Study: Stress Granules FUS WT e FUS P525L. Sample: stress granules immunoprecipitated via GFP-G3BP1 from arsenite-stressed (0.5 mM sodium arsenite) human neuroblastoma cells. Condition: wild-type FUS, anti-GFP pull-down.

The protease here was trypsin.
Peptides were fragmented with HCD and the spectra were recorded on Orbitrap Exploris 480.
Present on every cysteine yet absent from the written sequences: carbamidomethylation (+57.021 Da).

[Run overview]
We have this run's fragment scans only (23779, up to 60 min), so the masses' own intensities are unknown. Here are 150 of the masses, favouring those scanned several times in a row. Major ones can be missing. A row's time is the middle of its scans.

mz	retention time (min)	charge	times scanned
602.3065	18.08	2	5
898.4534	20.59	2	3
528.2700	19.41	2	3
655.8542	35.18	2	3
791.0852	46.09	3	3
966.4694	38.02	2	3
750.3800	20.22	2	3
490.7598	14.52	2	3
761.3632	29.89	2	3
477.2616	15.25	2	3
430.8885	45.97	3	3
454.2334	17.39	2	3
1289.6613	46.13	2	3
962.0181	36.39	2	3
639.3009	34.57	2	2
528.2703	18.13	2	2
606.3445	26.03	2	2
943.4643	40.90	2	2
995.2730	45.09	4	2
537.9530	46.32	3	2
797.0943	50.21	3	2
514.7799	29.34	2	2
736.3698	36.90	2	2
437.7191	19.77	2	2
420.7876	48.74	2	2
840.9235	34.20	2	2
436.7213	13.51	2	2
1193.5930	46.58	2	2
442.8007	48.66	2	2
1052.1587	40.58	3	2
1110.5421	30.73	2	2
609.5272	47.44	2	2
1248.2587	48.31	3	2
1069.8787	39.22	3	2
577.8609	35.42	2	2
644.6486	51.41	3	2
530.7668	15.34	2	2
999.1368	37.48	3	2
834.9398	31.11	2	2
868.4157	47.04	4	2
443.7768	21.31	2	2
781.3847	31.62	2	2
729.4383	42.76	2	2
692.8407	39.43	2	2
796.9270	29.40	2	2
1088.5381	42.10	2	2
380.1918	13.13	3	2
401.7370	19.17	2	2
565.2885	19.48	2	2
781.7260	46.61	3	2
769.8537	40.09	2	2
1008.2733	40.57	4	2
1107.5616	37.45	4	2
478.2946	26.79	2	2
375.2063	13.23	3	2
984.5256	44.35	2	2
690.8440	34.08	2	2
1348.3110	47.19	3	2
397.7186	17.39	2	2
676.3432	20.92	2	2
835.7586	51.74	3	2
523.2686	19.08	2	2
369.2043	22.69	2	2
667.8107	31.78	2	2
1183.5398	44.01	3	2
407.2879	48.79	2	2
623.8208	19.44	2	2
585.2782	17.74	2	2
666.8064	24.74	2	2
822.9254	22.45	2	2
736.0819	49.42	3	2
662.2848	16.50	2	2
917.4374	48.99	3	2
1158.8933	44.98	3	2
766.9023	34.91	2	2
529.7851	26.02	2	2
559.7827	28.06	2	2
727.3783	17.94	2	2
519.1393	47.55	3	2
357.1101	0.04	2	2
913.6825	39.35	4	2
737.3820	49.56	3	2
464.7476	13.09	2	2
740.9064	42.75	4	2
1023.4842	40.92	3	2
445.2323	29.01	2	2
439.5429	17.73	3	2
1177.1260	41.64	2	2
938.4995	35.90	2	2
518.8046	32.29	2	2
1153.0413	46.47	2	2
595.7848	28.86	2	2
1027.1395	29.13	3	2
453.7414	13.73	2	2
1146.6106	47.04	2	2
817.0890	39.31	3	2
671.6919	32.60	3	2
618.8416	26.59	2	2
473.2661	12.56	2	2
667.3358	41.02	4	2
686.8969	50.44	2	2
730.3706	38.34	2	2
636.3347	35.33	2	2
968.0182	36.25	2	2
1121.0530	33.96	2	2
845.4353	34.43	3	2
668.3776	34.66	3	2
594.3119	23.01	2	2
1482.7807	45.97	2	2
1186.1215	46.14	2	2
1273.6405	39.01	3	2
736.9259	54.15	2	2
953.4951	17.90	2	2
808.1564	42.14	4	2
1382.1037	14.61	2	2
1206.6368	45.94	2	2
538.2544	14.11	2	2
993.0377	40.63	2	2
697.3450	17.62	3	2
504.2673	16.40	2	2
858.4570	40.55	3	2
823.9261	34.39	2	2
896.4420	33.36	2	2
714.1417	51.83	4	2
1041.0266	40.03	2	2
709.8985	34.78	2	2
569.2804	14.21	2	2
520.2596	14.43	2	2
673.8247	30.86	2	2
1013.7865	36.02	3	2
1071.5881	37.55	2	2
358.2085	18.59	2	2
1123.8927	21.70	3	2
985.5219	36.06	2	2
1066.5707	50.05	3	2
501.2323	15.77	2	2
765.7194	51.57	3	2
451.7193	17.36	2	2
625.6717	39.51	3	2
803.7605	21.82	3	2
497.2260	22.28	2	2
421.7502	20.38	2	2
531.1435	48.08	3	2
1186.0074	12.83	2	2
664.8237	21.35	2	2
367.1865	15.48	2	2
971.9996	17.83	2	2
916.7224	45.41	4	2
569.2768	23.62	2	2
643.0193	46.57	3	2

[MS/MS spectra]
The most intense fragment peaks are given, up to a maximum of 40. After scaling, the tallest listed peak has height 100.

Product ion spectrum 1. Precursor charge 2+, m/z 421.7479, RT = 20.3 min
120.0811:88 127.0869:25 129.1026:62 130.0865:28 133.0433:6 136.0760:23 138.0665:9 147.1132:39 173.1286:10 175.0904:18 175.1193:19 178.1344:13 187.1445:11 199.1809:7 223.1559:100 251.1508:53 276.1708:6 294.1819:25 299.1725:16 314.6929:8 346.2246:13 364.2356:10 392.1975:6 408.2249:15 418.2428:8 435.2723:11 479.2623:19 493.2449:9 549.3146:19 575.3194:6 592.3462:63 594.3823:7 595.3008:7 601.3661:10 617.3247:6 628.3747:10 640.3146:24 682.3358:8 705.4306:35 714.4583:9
Peaks accounted for: 147.1132 -> y1, 294.1819 -> y2, 408.2249 -> y3, 479.2623 -> y4, 592.3462 -> y5, 705.4306 -> y6, 251.1508 -> b2, 364.2356 -> b3, 435.2723 -> b4, 549.3146 -> b5, 129.1026 -> y1-H2O, 130.0865 -> y1-NH3, 276.1708 -> y2-H2O, 575.3194 -> y5-NH3, 346.2246 -> b3-H2O, 223.1559 -> a2, 299.1725 -> int(LAN), 120.0811 -> imm F
Best hit: HILANFK 99%
Protein: Translationally-controlled tumor protein (TPT1, P13693) (or a close relative)

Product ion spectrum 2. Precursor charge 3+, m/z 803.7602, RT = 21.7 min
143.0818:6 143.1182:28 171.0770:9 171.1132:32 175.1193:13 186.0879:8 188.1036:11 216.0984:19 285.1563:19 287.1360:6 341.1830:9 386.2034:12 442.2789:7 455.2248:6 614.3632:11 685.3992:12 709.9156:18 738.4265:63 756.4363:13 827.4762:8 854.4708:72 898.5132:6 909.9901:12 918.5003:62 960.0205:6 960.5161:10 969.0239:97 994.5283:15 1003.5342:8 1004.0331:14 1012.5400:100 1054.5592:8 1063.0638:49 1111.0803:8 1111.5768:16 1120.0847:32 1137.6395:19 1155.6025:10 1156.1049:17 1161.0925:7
Peaks accounted for: 175.1193 -> y1, 442.2789 -> y4, 614.3632 -> y6, 685.3992 -> y7, 756.4363 -> y8, 827.4762 -> y9, 898.5132 -> y10, 1137.6395 -> y13, 709.9156 -> y15++, 738.4265 -> y16++, 854.4708 -> y18++, 918.5003 -> y19++, 969.0239 -> y20++, 1012.5400 -> y21++, 1063.0638 -> y22++, 1120.0847 -> y23++, 1155.6025 -> y24++, 171.1132 -> b2, 285.1563 -> b3, 386.2034 -> b4, 909.9901 -> y19-NH3++, 960.0205 -> y20-H2O++, 960.5161 -> y20-NH3++, 1003.5342 -> y21-H2O++, 1004.0331 -> y21-NH3++, 1054.5592 -> y22-NH3++, 1111.0803 -> y23-H2O++, 1111.5768 -> y23-NH3++, 455.2248 -> b5-H2O, 143.1182 -> a2, 143.0818 -> int(AA), 186.0879 -> int(AN), 188.1036 -> int(NT-CO), 216.0984 -> int(NT), 287.1360 -> int(ANT), 341.1830 -> int(AATP), 1156.1049 -> y24++ isotope
Best hit: VANTSTQTMGPR(+28.03)PAAAAAAATPAVR 85%
Protein: Polyadenylate-binding protein 1 (PABPC1, P11940)

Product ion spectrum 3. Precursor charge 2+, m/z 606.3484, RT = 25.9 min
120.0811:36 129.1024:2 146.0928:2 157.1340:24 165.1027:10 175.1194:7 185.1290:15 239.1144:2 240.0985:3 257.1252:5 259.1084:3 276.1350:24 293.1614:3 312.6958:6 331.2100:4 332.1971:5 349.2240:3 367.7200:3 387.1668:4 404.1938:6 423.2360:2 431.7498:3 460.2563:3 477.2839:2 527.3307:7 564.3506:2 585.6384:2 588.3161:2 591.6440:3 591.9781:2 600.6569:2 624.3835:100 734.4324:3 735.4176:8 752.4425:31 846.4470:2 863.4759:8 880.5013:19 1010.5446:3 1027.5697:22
Peaks accounted for: 175.1194 -> y1, 331.2100 -> y3, 527.3307 -> y5, 624.3835 -> y6, 312.6958 -> y6++, 752.4425 -> y7, 880.5013 -> y8, 1027.5697 -> y9, 185.1290 -> b2, 332.1971 -> b3, 460.2563 -> b4, 588.3161 -> b5, 735.4176 -> y7-NH3, 1010.5446 -> y9-NH3, 863.4759 -> b8-H2O, 157.1340 -> a2, 257.1252 -> int(QQ), 276.1350 -> int(FQ), 404.1938 -> int(FQQ), 120.0811 -> imm F
Best hit: AIFQQPPVGVR 99%
Protein: ATP-dependent RNA helicase DHX30 (DHX30, Q7L2E3)

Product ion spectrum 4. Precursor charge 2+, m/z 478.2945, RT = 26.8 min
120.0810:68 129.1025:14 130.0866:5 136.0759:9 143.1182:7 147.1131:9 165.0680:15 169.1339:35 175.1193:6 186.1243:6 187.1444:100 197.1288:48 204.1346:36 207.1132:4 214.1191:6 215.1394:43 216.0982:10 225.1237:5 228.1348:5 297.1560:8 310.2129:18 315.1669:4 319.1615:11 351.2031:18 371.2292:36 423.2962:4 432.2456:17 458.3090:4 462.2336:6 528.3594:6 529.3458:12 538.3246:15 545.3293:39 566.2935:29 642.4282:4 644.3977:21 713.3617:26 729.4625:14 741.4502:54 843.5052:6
Peaks accounted for: 147.1131 -> y1, 204.1346 -> y2, 319.1615 -> y3, 432.2456 -> y4, 545.3293 -> y5, 644.3977 -> y6, 741.4502 -> y7, 371.2292 -> y7++, 215.1394 -> b2, 129.1025 -> y1-H2O, 130.0866 -> y1-NH3, 186.1243 -> y2-H2O, 197.1288 -> b2-H2O, 187.1444 -> a2, 310.2129 -> int(IPV), 423.2962 -> int(IPVI), 538.3246 -> int(PVILD)
Best hit: TIPVILDGK 99%
Protein: ATP-dependent RNA helicase DDX54 (DDX54, Q8TDD1)

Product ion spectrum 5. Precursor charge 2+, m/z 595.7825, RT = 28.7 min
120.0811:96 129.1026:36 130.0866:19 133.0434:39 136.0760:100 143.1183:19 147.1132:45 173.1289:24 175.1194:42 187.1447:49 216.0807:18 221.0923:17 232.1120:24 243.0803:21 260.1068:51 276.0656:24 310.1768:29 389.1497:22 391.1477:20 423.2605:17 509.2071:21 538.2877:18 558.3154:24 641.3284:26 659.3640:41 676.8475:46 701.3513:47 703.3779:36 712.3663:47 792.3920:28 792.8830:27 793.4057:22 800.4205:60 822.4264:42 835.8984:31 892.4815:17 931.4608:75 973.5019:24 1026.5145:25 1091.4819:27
Peaks accounted for: 147.1132 -> y1, 310.1768 -> y2, 423.2605 -> y3, 538.2877 -> y4, 701.3513 -> y5, 800.4205 -> y6, 931.4608 -> y7, 1091.4819 -> y8, 260.1068 -> b2, 391.1477 -> b3, 129.1026 -> y1-H2O, 130.0866 -> y1-NH3, 232.1120 -> a2, 509.2071 -> int(MVYD), 133.0434 -> imm C(cam), 136.0760 -> imm Y
Best hit: VCMVYDLYK 99%
Protein: Bifunctional purine biosynthesis protein ATIC (ATIC, P31939)

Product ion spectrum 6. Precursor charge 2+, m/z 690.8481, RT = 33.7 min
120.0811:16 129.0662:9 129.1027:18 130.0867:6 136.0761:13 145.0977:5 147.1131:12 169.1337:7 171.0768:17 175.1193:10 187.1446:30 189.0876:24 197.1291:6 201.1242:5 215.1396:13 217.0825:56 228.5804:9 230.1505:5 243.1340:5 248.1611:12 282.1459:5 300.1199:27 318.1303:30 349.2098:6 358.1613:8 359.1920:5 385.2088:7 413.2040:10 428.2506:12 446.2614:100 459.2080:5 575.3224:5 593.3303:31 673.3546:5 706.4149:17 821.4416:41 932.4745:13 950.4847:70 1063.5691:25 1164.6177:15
Peaks accounted for: 147.1131 -> y1, 248.1611 -> y2, 349.2098 -> y3, 446.2614 -> y4, 593.3303 -> y5, 706.4149 -> y6, 821.4416 -> y7, 950.4847 -> y8, 1063.5691 -> y9, 1164.6177 -> y10, 217.0825 -> b2, 318.1303 -> b3, 129.1027 -> y1-H2O, 130.0867 -> y1-NH3, 230.1505 -> y2-H2O, 428.2506 -> y4-H2O, 575.3224 -> y5-H2O, 932.4745 -> y8-H2O, 300.1199 -> b3-H2O, 413.2040 -> b4-H2O, 189.0876 -> a2, 187.1446 -> int(TL-CO), 197.1291 -> int(TL-H2O), 215.1396 -> int(TL), 243.1340 -> int(LE), 358.1613 -> int(LED), 459.2080 -> int(DTLE), 120.0811 -> imm F
Best hit: TDTLEDLFPTTK 99%
Protein: X-ray repair cross-complementing protein 5 (XRCC5, P13010)

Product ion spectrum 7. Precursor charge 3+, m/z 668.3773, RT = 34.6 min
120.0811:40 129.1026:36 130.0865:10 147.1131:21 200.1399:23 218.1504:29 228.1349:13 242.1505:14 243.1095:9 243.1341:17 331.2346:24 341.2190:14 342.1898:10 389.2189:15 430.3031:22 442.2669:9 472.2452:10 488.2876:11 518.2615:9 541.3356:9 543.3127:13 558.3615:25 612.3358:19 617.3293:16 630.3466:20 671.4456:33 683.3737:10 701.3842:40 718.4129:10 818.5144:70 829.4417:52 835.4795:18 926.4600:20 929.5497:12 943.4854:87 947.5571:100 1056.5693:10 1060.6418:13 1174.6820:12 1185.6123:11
Peaks accounted for: 147.1131 -> y1, 218.1504 -> y2, 331.2346 -> y3, 430.3031 -> y4, 558.3615 -> y5, 671.4456 -> y6, 818.5144 -> y7, 947.5571 -> y8, 1060.6418 -> y9, 1174.6820 -> y10, 442.2669 -> b4, 543.3127 -> b5, 630.3466 -> b6, 701.3842 -> b7, 829.4417 -> b8, 943.4854 -> b9, 472.2452 -> b9++, 1056.5693 -> b10, 1185.6123 -> b11, 129.1026 -> y1-H2O, 130.0865 -> y1-NH3, 200.1399 -> y2-H2O, 541.3356 -> y5-NH3, 929.5497 -> y8-H2O, 612.3358 -> b6-H2O, 683.3737 -> b7-H2O, 342.1898 -> b7-H2O++, 926.4600 -> b9-NH3, 228.1349 -> int(NI), 242.1505 -> int(LQ), 243.1095 -> int(QN), 243.1341 -> int(LE), 341.2190 -> int(LQV), 389.2189 -> int(FLQ), 488.2876 -> int(FLQV), 518.2615 -> int(EFLQ), 120.0811 -> imm F
Best hit: KLEATSAQNIEFLQVIAK 99%
Protein: Outer dense fiber protein 2 (ODF2, Q5BJF6)

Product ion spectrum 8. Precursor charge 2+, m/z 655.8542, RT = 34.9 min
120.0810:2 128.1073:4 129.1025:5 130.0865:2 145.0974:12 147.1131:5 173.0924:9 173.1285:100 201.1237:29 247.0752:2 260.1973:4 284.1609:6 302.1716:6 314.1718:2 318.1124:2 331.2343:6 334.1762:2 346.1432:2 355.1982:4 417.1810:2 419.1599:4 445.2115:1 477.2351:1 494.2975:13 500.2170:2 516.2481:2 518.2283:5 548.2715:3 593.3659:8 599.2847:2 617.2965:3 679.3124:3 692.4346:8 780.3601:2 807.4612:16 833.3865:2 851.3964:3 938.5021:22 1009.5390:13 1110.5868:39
Peaks accounted for: 147.1131 -> y1, 260.1973 -> y2, 331.2343 -> y3, 494.2975 -> y4, 593.3659 -> y5, 692.4346 -> y6, 807.4612 -> y7, 938.5021 -> y8, 1009.5390 -> y9, 1110.5868 -> y10, 201.1237 -> b2, 302.1716 -> b3, 129.1025 -> y1-H2O, 130.0865 -> y1-NH3, 284.1609 -> b3-H2O, 355.1982 -> b4-H2O, 173.1285 -> a2, 145.0974 -> int(TA-CO), 173.0924 -> int(TA), 247.0752 -> int(MD), 314.1718 -> int(DVV), 318.1124 -> int(AMD), 334.1762 -> int(VYA), 346.1432 -> int(MDV), 417.1810 -> int(AMDV), 419.1599 -> int(TAMD), 445.2115 -> int(MDVV), 477.2351 -> int(DVVY)
Best hit: TVTAMDVVYALK 99%
Protein: Histone H4 (H4C1, P62805)

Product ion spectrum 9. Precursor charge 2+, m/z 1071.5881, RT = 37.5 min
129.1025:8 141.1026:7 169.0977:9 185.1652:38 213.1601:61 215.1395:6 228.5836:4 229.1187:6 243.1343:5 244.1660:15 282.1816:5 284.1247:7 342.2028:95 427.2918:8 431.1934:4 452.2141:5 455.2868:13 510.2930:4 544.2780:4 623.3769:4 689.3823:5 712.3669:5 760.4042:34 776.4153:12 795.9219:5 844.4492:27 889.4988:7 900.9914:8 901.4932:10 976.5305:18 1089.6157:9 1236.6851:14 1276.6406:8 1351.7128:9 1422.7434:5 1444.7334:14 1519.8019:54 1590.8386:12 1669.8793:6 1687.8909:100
Peaks accounted for: 244.1660 -> y2, 689.3823 -> y6, 776.4153 -> y7, 889.4988 -> y8, 976.5305 -> y9, 1089.6157 -> y10, 1236.6851 -> y11, 1351.7128 -> y12, 1422.7434 -> y13, 1519.8019 -> y14, 760.4042 -> y14++, 1590.8386 -> y15, 795.9219 -> y15++, 1687.8909 -> y16, 844.4492 -> y16++, 900.9914 -> y17++, 213.1601 -> b2, 342.2028 -> b3, 455.2868 -> b4, 623.3769 -> b6, 1669.8793 -> b16, 129.1025 -> y1-H2O, 185.1652 -> a2, 427.2918 -> a4, 141.1026 -> int(PA-CO), 169.0977 -> int(PA), 215.1395 -> int(EL-CO), 229.1187 -> int(VE), 243.1343 -> int(EL), 282.1816 -> int(LPA), 284.1247 -> int(PAD), 431.1934 -> int(PADF), 452.2141 -> int(PAPAD), 544.2780 -> int(PADFL), 901.4932 -> y17++ isotope
Best hit: IVELPAPADFLSLSSETKPK 99%
Protein: Enhancer of mRNA-decapping protein 4 (EDC4, Q6P2E9)

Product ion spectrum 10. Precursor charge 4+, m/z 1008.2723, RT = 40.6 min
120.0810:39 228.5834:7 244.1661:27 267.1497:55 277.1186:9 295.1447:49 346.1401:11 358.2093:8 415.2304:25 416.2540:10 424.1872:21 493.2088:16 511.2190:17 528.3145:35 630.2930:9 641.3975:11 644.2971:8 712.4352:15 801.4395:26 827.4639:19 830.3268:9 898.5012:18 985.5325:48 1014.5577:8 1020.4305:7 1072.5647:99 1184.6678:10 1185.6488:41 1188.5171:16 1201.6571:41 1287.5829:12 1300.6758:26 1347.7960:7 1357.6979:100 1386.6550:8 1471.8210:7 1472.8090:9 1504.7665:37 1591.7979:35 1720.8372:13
Peaks accounted for: 416.2540 -> y4, 1347.7960 -> y12, 1201.6571 -> y22++, 801.4395 -> y22+++, 1020.4305 -> b10, 1188.5171 -> b12, 1287.5829 -> b13, 1386.6550 -> b14, 120.0810 -> imm F
Best hit: AFGPSETNESPAVVLEPPVVSMEVSEPHILETLKPATK 60%
Protein: Protein SON (SON, P18583), if the peptide is right

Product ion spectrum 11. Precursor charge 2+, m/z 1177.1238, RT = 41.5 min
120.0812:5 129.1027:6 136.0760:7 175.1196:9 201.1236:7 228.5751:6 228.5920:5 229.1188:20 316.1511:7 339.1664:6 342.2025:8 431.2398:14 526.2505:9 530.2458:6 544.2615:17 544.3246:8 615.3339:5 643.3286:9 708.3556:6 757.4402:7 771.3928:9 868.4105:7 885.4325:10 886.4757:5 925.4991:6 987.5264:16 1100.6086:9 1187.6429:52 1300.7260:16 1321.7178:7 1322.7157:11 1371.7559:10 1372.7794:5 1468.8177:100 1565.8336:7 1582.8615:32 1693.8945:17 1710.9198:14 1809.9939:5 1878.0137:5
Peaks accounted for: 431.2398 -> y3, 544.3246 -> y4, 757.4402 -> y6, 886.4757 -> y7, 987.5264 -> y8, 1100.6086 -> y9, 1187.6429 -> y10, 1300.7260 -> y11, 1371.7559 -> y12, 1468.8177 -> y13, 1582.8615 -> y14, 1710.9198 -> y15, 1809.9939 -> y16, 229.1188 -> b2, 342.2025 -> b3, 544.2615 -> b5, 643.3286 -> b6, 771.3928 -> b7, 885.4325 -> b8, 129.1027 -> y1-H2O, 1565.8336 -> y14-NH3, 1693.8945 -> y15-NH3, 526.2505 -> b5-H2O, 868.4105 -> b8-NH3, 201.1236 -> a2, 615.3339 -> a6, 316.1511 -> int(LSD), 120.0812 -> imm F
Best hit: VELSDVQNPAISITENVLHFK 99%
Protein: Very-long-chain (3R)-3-hydroxyacyl-CoA dehydratase 3 (HACD3, Q9P035)

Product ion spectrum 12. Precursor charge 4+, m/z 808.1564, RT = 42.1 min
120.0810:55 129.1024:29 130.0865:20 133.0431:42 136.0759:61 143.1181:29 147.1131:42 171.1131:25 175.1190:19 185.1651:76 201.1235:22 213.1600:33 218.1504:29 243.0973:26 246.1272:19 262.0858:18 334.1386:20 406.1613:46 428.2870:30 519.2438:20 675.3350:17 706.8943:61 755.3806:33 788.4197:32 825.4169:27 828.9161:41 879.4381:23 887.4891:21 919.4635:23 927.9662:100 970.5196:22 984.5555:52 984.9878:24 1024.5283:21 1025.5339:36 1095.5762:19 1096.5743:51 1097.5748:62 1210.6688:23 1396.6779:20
Peaks accounted for: 147.1131 -> y1, 218.1504 -> y2, 428.2870 -> y4, 984.5555 -> y9, 1396.6779 -> y12, 755.3806 -> y13++, 828.9161 -> y14++, 879.4381 -> y15++, 927.9662 -> y16++, 984.9878 -> y17++, 213.1600 -> b2, 788.4197 -> b7, 887.4891 -> b8, 129.1024 -> y1-H2O, 130.0865 -> y1-NH3, 201.1235 -> y2-NH3, 970.5196 -> b9-H2O, 185.1651 -> a2, 262.0858 -> int(TC), 334.1386 -> int(GEF), 519.2438 -> int(EFLE), 120.0810 -> imm F, 133.0431 -> imm C(cam)
Best hit: LVGEFLEVTCINPTFICDHPQIMSPLAK 90%
Protein: Lysine--tRNA ligase (KARS1, Q15046)

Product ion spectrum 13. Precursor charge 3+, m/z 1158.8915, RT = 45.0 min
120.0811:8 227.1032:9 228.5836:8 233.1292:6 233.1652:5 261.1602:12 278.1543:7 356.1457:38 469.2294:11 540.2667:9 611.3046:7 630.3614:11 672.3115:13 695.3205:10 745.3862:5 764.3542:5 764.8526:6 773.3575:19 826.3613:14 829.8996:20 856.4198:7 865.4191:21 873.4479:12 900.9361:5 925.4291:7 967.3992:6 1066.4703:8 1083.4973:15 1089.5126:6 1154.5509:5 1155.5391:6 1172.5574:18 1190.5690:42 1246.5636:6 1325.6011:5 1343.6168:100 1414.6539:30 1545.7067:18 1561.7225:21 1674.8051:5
Peaks accounted for: 278.1543 -> y2, 695.3205 -> y6, 826.3613 -> y7, 925.4291 -> y8, 1083.4973 -> y10, 1246.5636 -> y11, 1343.6168 -> y12, 672.3115 -> y12++, 1414.6539 -> y13, 1561.7225 -> y14, 1674.8051 -> y15, 261.1602 -> b2, 630.3614 -> b6, 745.3862 -> b7, 873.4479 -> b9, 1089.5126 -> b11, 1190.5690 -> b12, 1545.7067 -> b15, 1066.4703 -> y10-NH3, 1325.6011 -> y12-H2O, 856.4198 -> b9-NH3, 1172.5574 -> b12-H2O, 233.1652 -> a2, 227.1032 -> int(PE), 356.1457 -> int(PEE), 469.2294 -> int(PEEL), 540.2667 -> int(PEELA), 611.3046 -> int(PEELAA), 120.0811 -> imm F
Best hit: IFVGNVDGADTTPEELAALFAPYGTVMSCAVMK 99%
Protein: RNA-binding protein 14 (RBM14, Q96PK6)

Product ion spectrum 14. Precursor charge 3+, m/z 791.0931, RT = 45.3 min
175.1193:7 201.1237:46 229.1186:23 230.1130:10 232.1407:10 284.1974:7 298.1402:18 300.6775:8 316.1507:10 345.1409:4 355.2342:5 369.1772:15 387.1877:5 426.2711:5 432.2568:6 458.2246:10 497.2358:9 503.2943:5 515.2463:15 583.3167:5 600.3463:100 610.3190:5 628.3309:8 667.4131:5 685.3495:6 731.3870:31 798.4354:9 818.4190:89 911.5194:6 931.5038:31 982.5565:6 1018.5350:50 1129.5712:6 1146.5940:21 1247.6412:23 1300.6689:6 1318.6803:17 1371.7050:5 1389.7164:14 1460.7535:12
Peaks accounted for: 175.1193 -> y1, 232.1407 -> y2, 432.2568 -> y4, 503.2943 -> y5, 600.3463 -> y6, 300.6775 -> y6++, 731.3870 -> y7, 818.4190 -> y8, 931.5038 -> y9, 1018.5350 -> y10, 1146.5940 -> y11, 1247.6412 -> y12, 1318.6803 -> y13, 1389.7164 -> y14, 1460.7535 -> y15, 229.1186 -> b2, 316.1507 -> b3, 387.1877 -> b4, 458.2246 -> b5, 515.2463 -> b6, 628.3309 -> b7, 685.3495 -> b8, 798.4354 -> b9, 911.5194 -> b10, 982.5565 -> b11, 583.3167 -> y6-NH3, 1129.5712 -> y11-NH3, 1300.6689 -> y13-H2O, 1371.7050 -> y14-H2O, 298.1402 -> b3-H2O, 369.1772 -> b4-H2O, 497.2358 -> b6-H2O, 610.3190 -> b7-H2O, 201.1237 -> a2, 230.1130 -> int(TQ), 284.1974 -> int(IGL), 355.2342 -> int(GLLA)
Best hit: DLSAAGIGLLAAATQSLSMPASLGR 99%
Protein: Matrin-3 (MATR3, P43243)

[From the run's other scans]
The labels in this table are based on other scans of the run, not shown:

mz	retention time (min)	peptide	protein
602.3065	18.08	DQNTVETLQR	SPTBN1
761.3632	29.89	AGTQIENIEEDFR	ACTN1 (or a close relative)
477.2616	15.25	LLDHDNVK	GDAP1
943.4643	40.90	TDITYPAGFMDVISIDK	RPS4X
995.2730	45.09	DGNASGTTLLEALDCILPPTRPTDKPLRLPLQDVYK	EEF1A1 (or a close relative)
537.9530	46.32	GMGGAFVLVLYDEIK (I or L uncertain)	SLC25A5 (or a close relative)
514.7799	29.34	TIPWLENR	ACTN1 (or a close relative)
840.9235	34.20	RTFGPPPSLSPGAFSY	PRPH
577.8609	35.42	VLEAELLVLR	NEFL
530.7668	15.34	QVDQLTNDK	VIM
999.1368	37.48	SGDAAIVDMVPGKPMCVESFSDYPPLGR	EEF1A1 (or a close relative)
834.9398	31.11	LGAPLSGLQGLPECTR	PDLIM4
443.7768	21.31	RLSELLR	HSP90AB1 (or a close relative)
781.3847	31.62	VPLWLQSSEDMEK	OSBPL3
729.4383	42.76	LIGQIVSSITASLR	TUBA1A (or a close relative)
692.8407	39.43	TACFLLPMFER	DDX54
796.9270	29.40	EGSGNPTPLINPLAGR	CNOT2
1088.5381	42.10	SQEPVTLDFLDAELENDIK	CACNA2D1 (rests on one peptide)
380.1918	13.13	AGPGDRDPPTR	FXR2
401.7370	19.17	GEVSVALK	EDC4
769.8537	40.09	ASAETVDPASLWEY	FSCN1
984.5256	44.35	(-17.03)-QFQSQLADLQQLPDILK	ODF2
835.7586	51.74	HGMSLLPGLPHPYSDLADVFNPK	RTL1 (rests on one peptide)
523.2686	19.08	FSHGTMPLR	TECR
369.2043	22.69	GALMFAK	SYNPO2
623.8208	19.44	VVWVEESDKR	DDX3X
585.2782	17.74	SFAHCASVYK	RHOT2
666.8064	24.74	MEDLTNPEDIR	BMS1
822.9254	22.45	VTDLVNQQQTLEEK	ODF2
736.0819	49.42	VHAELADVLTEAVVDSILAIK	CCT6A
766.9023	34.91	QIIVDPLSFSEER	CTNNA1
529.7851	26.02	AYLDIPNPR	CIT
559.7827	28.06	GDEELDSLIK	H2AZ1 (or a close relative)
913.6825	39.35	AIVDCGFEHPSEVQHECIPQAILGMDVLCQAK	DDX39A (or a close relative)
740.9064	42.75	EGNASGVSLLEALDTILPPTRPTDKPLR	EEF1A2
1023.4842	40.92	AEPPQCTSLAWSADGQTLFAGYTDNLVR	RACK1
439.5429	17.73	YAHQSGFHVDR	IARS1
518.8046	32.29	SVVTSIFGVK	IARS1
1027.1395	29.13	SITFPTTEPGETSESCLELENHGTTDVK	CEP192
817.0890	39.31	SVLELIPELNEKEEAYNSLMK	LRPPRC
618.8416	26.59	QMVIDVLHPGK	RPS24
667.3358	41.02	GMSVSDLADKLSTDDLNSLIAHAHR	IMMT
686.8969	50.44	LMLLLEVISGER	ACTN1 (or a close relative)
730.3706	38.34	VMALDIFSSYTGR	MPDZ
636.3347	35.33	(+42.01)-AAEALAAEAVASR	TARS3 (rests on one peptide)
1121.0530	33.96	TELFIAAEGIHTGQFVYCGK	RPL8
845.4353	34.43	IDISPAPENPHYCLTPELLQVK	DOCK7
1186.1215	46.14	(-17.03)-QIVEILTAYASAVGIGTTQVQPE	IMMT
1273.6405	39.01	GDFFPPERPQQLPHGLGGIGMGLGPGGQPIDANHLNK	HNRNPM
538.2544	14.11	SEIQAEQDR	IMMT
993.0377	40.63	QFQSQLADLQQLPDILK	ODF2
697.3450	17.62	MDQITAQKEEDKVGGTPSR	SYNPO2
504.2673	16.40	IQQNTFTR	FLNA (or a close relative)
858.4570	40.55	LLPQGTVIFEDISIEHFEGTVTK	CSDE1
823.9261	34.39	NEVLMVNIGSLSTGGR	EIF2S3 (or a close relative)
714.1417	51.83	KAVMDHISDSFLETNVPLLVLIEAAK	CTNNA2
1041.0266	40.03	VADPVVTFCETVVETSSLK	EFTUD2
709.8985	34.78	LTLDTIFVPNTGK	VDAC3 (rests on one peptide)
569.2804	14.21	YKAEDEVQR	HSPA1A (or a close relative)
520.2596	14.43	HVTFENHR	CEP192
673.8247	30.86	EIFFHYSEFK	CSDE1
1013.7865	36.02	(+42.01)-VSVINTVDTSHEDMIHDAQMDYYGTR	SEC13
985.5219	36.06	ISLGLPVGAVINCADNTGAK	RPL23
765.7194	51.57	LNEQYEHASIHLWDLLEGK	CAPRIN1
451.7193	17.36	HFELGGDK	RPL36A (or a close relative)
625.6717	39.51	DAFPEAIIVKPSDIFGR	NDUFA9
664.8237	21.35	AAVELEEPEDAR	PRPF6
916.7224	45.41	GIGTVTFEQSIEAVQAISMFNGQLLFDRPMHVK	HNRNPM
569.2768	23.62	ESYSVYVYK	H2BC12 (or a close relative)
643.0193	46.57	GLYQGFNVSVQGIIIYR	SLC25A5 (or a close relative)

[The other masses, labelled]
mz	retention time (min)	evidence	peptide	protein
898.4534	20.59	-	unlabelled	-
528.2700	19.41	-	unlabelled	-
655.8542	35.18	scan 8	TVTAMDVVYALK	H4C1
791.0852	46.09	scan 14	DLSAAGIGLLAAATQSLSMPASLGR	MATR3
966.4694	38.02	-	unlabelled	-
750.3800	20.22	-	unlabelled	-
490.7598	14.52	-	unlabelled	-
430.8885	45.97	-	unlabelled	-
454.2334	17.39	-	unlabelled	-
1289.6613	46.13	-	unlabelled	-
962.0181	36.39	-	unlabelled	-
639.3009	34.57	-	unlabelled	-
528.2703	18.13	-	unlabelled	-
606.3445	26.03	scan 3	AIFQQPPVGVR	DHX30
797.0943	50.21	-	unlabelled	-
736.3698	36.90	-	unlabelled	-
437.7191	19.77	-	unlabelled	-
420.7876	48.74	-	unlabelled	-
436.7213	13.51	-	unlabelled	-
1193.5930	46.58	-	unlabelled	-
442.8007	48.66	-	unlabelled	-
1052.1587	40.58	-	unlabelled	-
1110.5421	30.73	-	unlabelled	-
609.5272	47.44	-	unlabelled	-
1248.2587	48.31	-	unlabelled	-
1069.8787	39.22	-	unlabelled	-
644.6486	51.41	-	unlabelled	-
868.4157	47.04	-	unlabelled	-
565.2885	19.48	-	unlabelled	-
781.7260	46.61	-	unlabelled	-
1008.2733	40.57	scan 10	AFGPSETNESPAVVLEPPVVSMEVSEPHILETLKPATK (uncertain)	SON, if the peptide is right
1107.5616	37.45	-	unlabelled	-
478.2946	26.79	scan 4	TIPVILDGK	DDX54
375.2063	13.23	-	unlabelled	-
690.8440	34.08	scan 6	TDTLEDLFPTTK	XRCC5
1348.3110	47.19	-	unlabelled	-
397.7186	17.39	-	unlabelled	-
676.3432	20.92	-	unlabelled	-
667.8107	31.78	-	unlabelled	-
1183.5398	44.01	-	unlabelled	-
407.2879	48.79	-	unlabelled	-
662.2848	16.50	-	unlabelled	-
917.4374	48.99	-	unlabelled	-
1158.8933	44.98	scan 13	IFVGNVDGADTTPEELAALFAPYGTVMSCAVMK	RBM14
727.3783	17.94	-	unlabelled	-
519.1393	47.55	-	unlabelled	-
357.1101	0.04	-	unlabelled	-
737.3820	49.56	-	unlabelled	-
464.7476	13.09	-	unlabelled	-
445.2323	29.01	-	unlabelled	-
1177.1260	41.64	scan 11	VELSDVQNPAISITENVLHFK	HACD3
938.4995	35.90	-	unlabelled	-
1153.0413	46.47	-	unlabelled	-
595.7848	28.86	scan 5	VCMVYDLYK	ATIC
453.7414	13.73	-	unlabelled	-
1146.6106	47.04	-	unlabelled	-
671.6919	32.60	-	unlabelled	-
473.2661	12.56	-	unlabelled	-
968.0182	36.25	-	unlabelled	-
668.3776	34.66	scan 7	KLEATSAQNIEFLQVIAK	ODF2
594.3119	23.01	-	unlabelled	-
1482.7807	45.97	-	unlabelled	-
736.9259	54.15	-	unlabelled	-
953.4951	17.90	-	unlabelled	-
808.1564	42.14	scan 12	LVGEFLEVTCINPTFICDHPQIMSPLAK	KARS1
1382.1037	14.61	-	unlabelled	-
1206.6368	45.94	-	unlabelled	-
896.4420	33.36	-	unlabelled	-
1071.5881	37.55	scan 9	IVELPAPADFLSLSSETKPK	EDC4
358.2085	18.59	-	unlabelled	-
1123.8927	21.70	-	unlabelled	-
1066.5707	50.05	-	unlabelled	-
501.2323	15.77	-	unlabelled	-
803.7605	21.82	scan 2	VANTSTQTMGPR(+28.03)PAAAAAAATPAVR	PABPC1
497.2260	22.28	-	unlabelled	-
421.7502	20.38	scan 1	HILANFK	TPT1 (or a close relative)
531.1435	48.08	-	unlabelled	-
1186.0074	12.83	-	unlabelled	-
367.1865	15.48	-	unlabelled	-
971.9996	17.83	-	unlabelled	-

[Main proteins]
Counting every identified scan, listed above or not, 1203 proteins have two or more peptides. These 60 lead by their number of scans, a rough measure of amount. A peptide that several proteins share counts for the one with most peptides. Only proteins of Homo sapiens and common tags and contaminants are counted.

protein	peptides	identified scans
Filamin-A (FLNA, P21333)	102	140
Plectin (PLEC, Q15149)	121	136
Actin, cytoplasmic 2 (ACTG1, P63261)	40	132
Serine protease 1 (PRSS1, P00760, Bos taurus), a common contaminant	46	126
Myosin-10 (MYH10, P35580)	90	121
ADP/ATP translocase 2 (SLC25A5, P05141)	36	110
Alpha-actinin-1 (ACTN1, P12814)	59	106
Pericentrin (PCNT, O95613)	89	99
A-kinase anchor protein 9 (AKAP9, Q99996)	87	97
Fatty acid synthase (FASN, P49327)	83	97
Ras GTPase-activating protein-binding protein 1 (G3BP1, Q13283)	34	94
Myosin-9 (MYH9, P35579)	71	93
Bifunctional glutamate/proline--tRNA ligase (EPRS1, P07814)	69	89
Peripherin (PRPH, P41219)	39	80
Enhancer of mRNA-decapping protein 4 (EDC4, Q6P2E9)	51	77
Isoleucine--tRNA ligase, cytoplasmic (IARS1, P41252)	53	76
MICOS complex subunit MIC60 (IMMT, Q16891)	50	76
Centrosome-associated protein CEP250 (CEP250, Q9BV73)	64	72
Citron Rho-interacting kinase (CIT, O14578)	59	71
Synaptopodin-2 (SYNPO2, Q9UMS6)	54	68
Tubulin beta chain (TUBB, P07437)	32	67
Kinesin-like protein KIF23 (KIF23, Q02241)	48	65
Kinesin-like protein KIF14 (KIF14, Q15058)	55	64
Heterogeneous nuclear ribonucleoprotein M (HNRNPM, P52272)	44	63
ATPase family AAA domain-containing protein 3A (ATAD3A, Q9NVI7)	38	63
Centrosomal protein of 192 kDa (CEP192, Q8TEP8)	56	62
Pre-mRNA-processing-splicing factor 8 (PRPF8, Q6P2Q9)	53	62
Heat shock protein HSP 90-beta (HSP90AB1, P08238)	41	62
Polyadenylate-binding protein 1 (PABPC1, P11940)	38	62
Tubulin alpha-1A chain (TUBA1A, Q71U36) (or a close relative)	29	62
U5 small nuclear ribonucleoprotein 200 kDa helicase (SNRNP200, O75643)	54	59
CDK5 regulatory subunit-associated protein 2 (CDK5RAP2, Q96SN8)	50	58
Elongation factor 2 (EEF2, P13639)	43	57
Probable ATP-dependent RNA helicase DDX17 (DDX17, Q92841)	38	57
Elongation factor 1-alpha 1 (EEF1A1, P68104) (or a close relative)	26	56
Centrosomal protein of 128 kDa (CEP128, Q6ZU80)	45	55
Vimentin (VIM, P08670)	32	55
Filamin-B (FLNB, O75369)	49	53
Rootletin (CROCC, Q5TZA2)	47	52
Neurofilament medium polypeptide (NEFM, P07197)	36	52
Structural maintenance of chromosomes protein 3 (SMC3, Q9UQE7)	41	51
Structural maintenance of chromosomes protein 1A (SMC1A, Q14683)	42	50
Unconventional myosin-Ib (MYO1B, O43795)	37	50
Outer dense fiber protein 2 (ODF2, Q5BJF6)	32	50
CCR4-NOT transcription complex subunit 1 (CNOT1, A5YKK6)	41	49
Clathrin heavy chain 1 (CLTC, Q00610)	41	49
Inositol 1,4,5-trisphosphate-gated calcium channel ITPR2 (ITPR2, Q14571)	44	48
Stalled ribosome sensor GCN1 (GCN1, Q92616)	43	48
Rac GTPase-activating protein 1 (RACGAP1, Q9H0H5)	36	48
Heat shock cognate 71 kDa protein (HSPA8, P11142)	27	47
RNA-binding protein FXR1 (FXR1, P51114)	34	46
Centrosomal protein of 135 kDa (CEP135, Q66GS9)	37	45
Nucleolar and coiled-body phosphoprotein 1 (NOLC1, Q14978)	32	45
Golgin subfamily A member 2 (GOLGA2, Q08379)	30	44
Methionine--tRNA ligase, cytoplasmic (MARS1, P56192)	33	43
Unconventional myosin-Va (MYO5A, Q9Y4I1)	38	42
Pericentriolar material 1 protein (PCM1, Q15154)	35	42
Regulator of nonsense transcripts 1 (UPF1, Q92900)	34	42
Matrin-3 (MATR3, P43243)	32	42
Arginine--tRNA ligase, cytoplasmic (RARS1, P54136)	35	41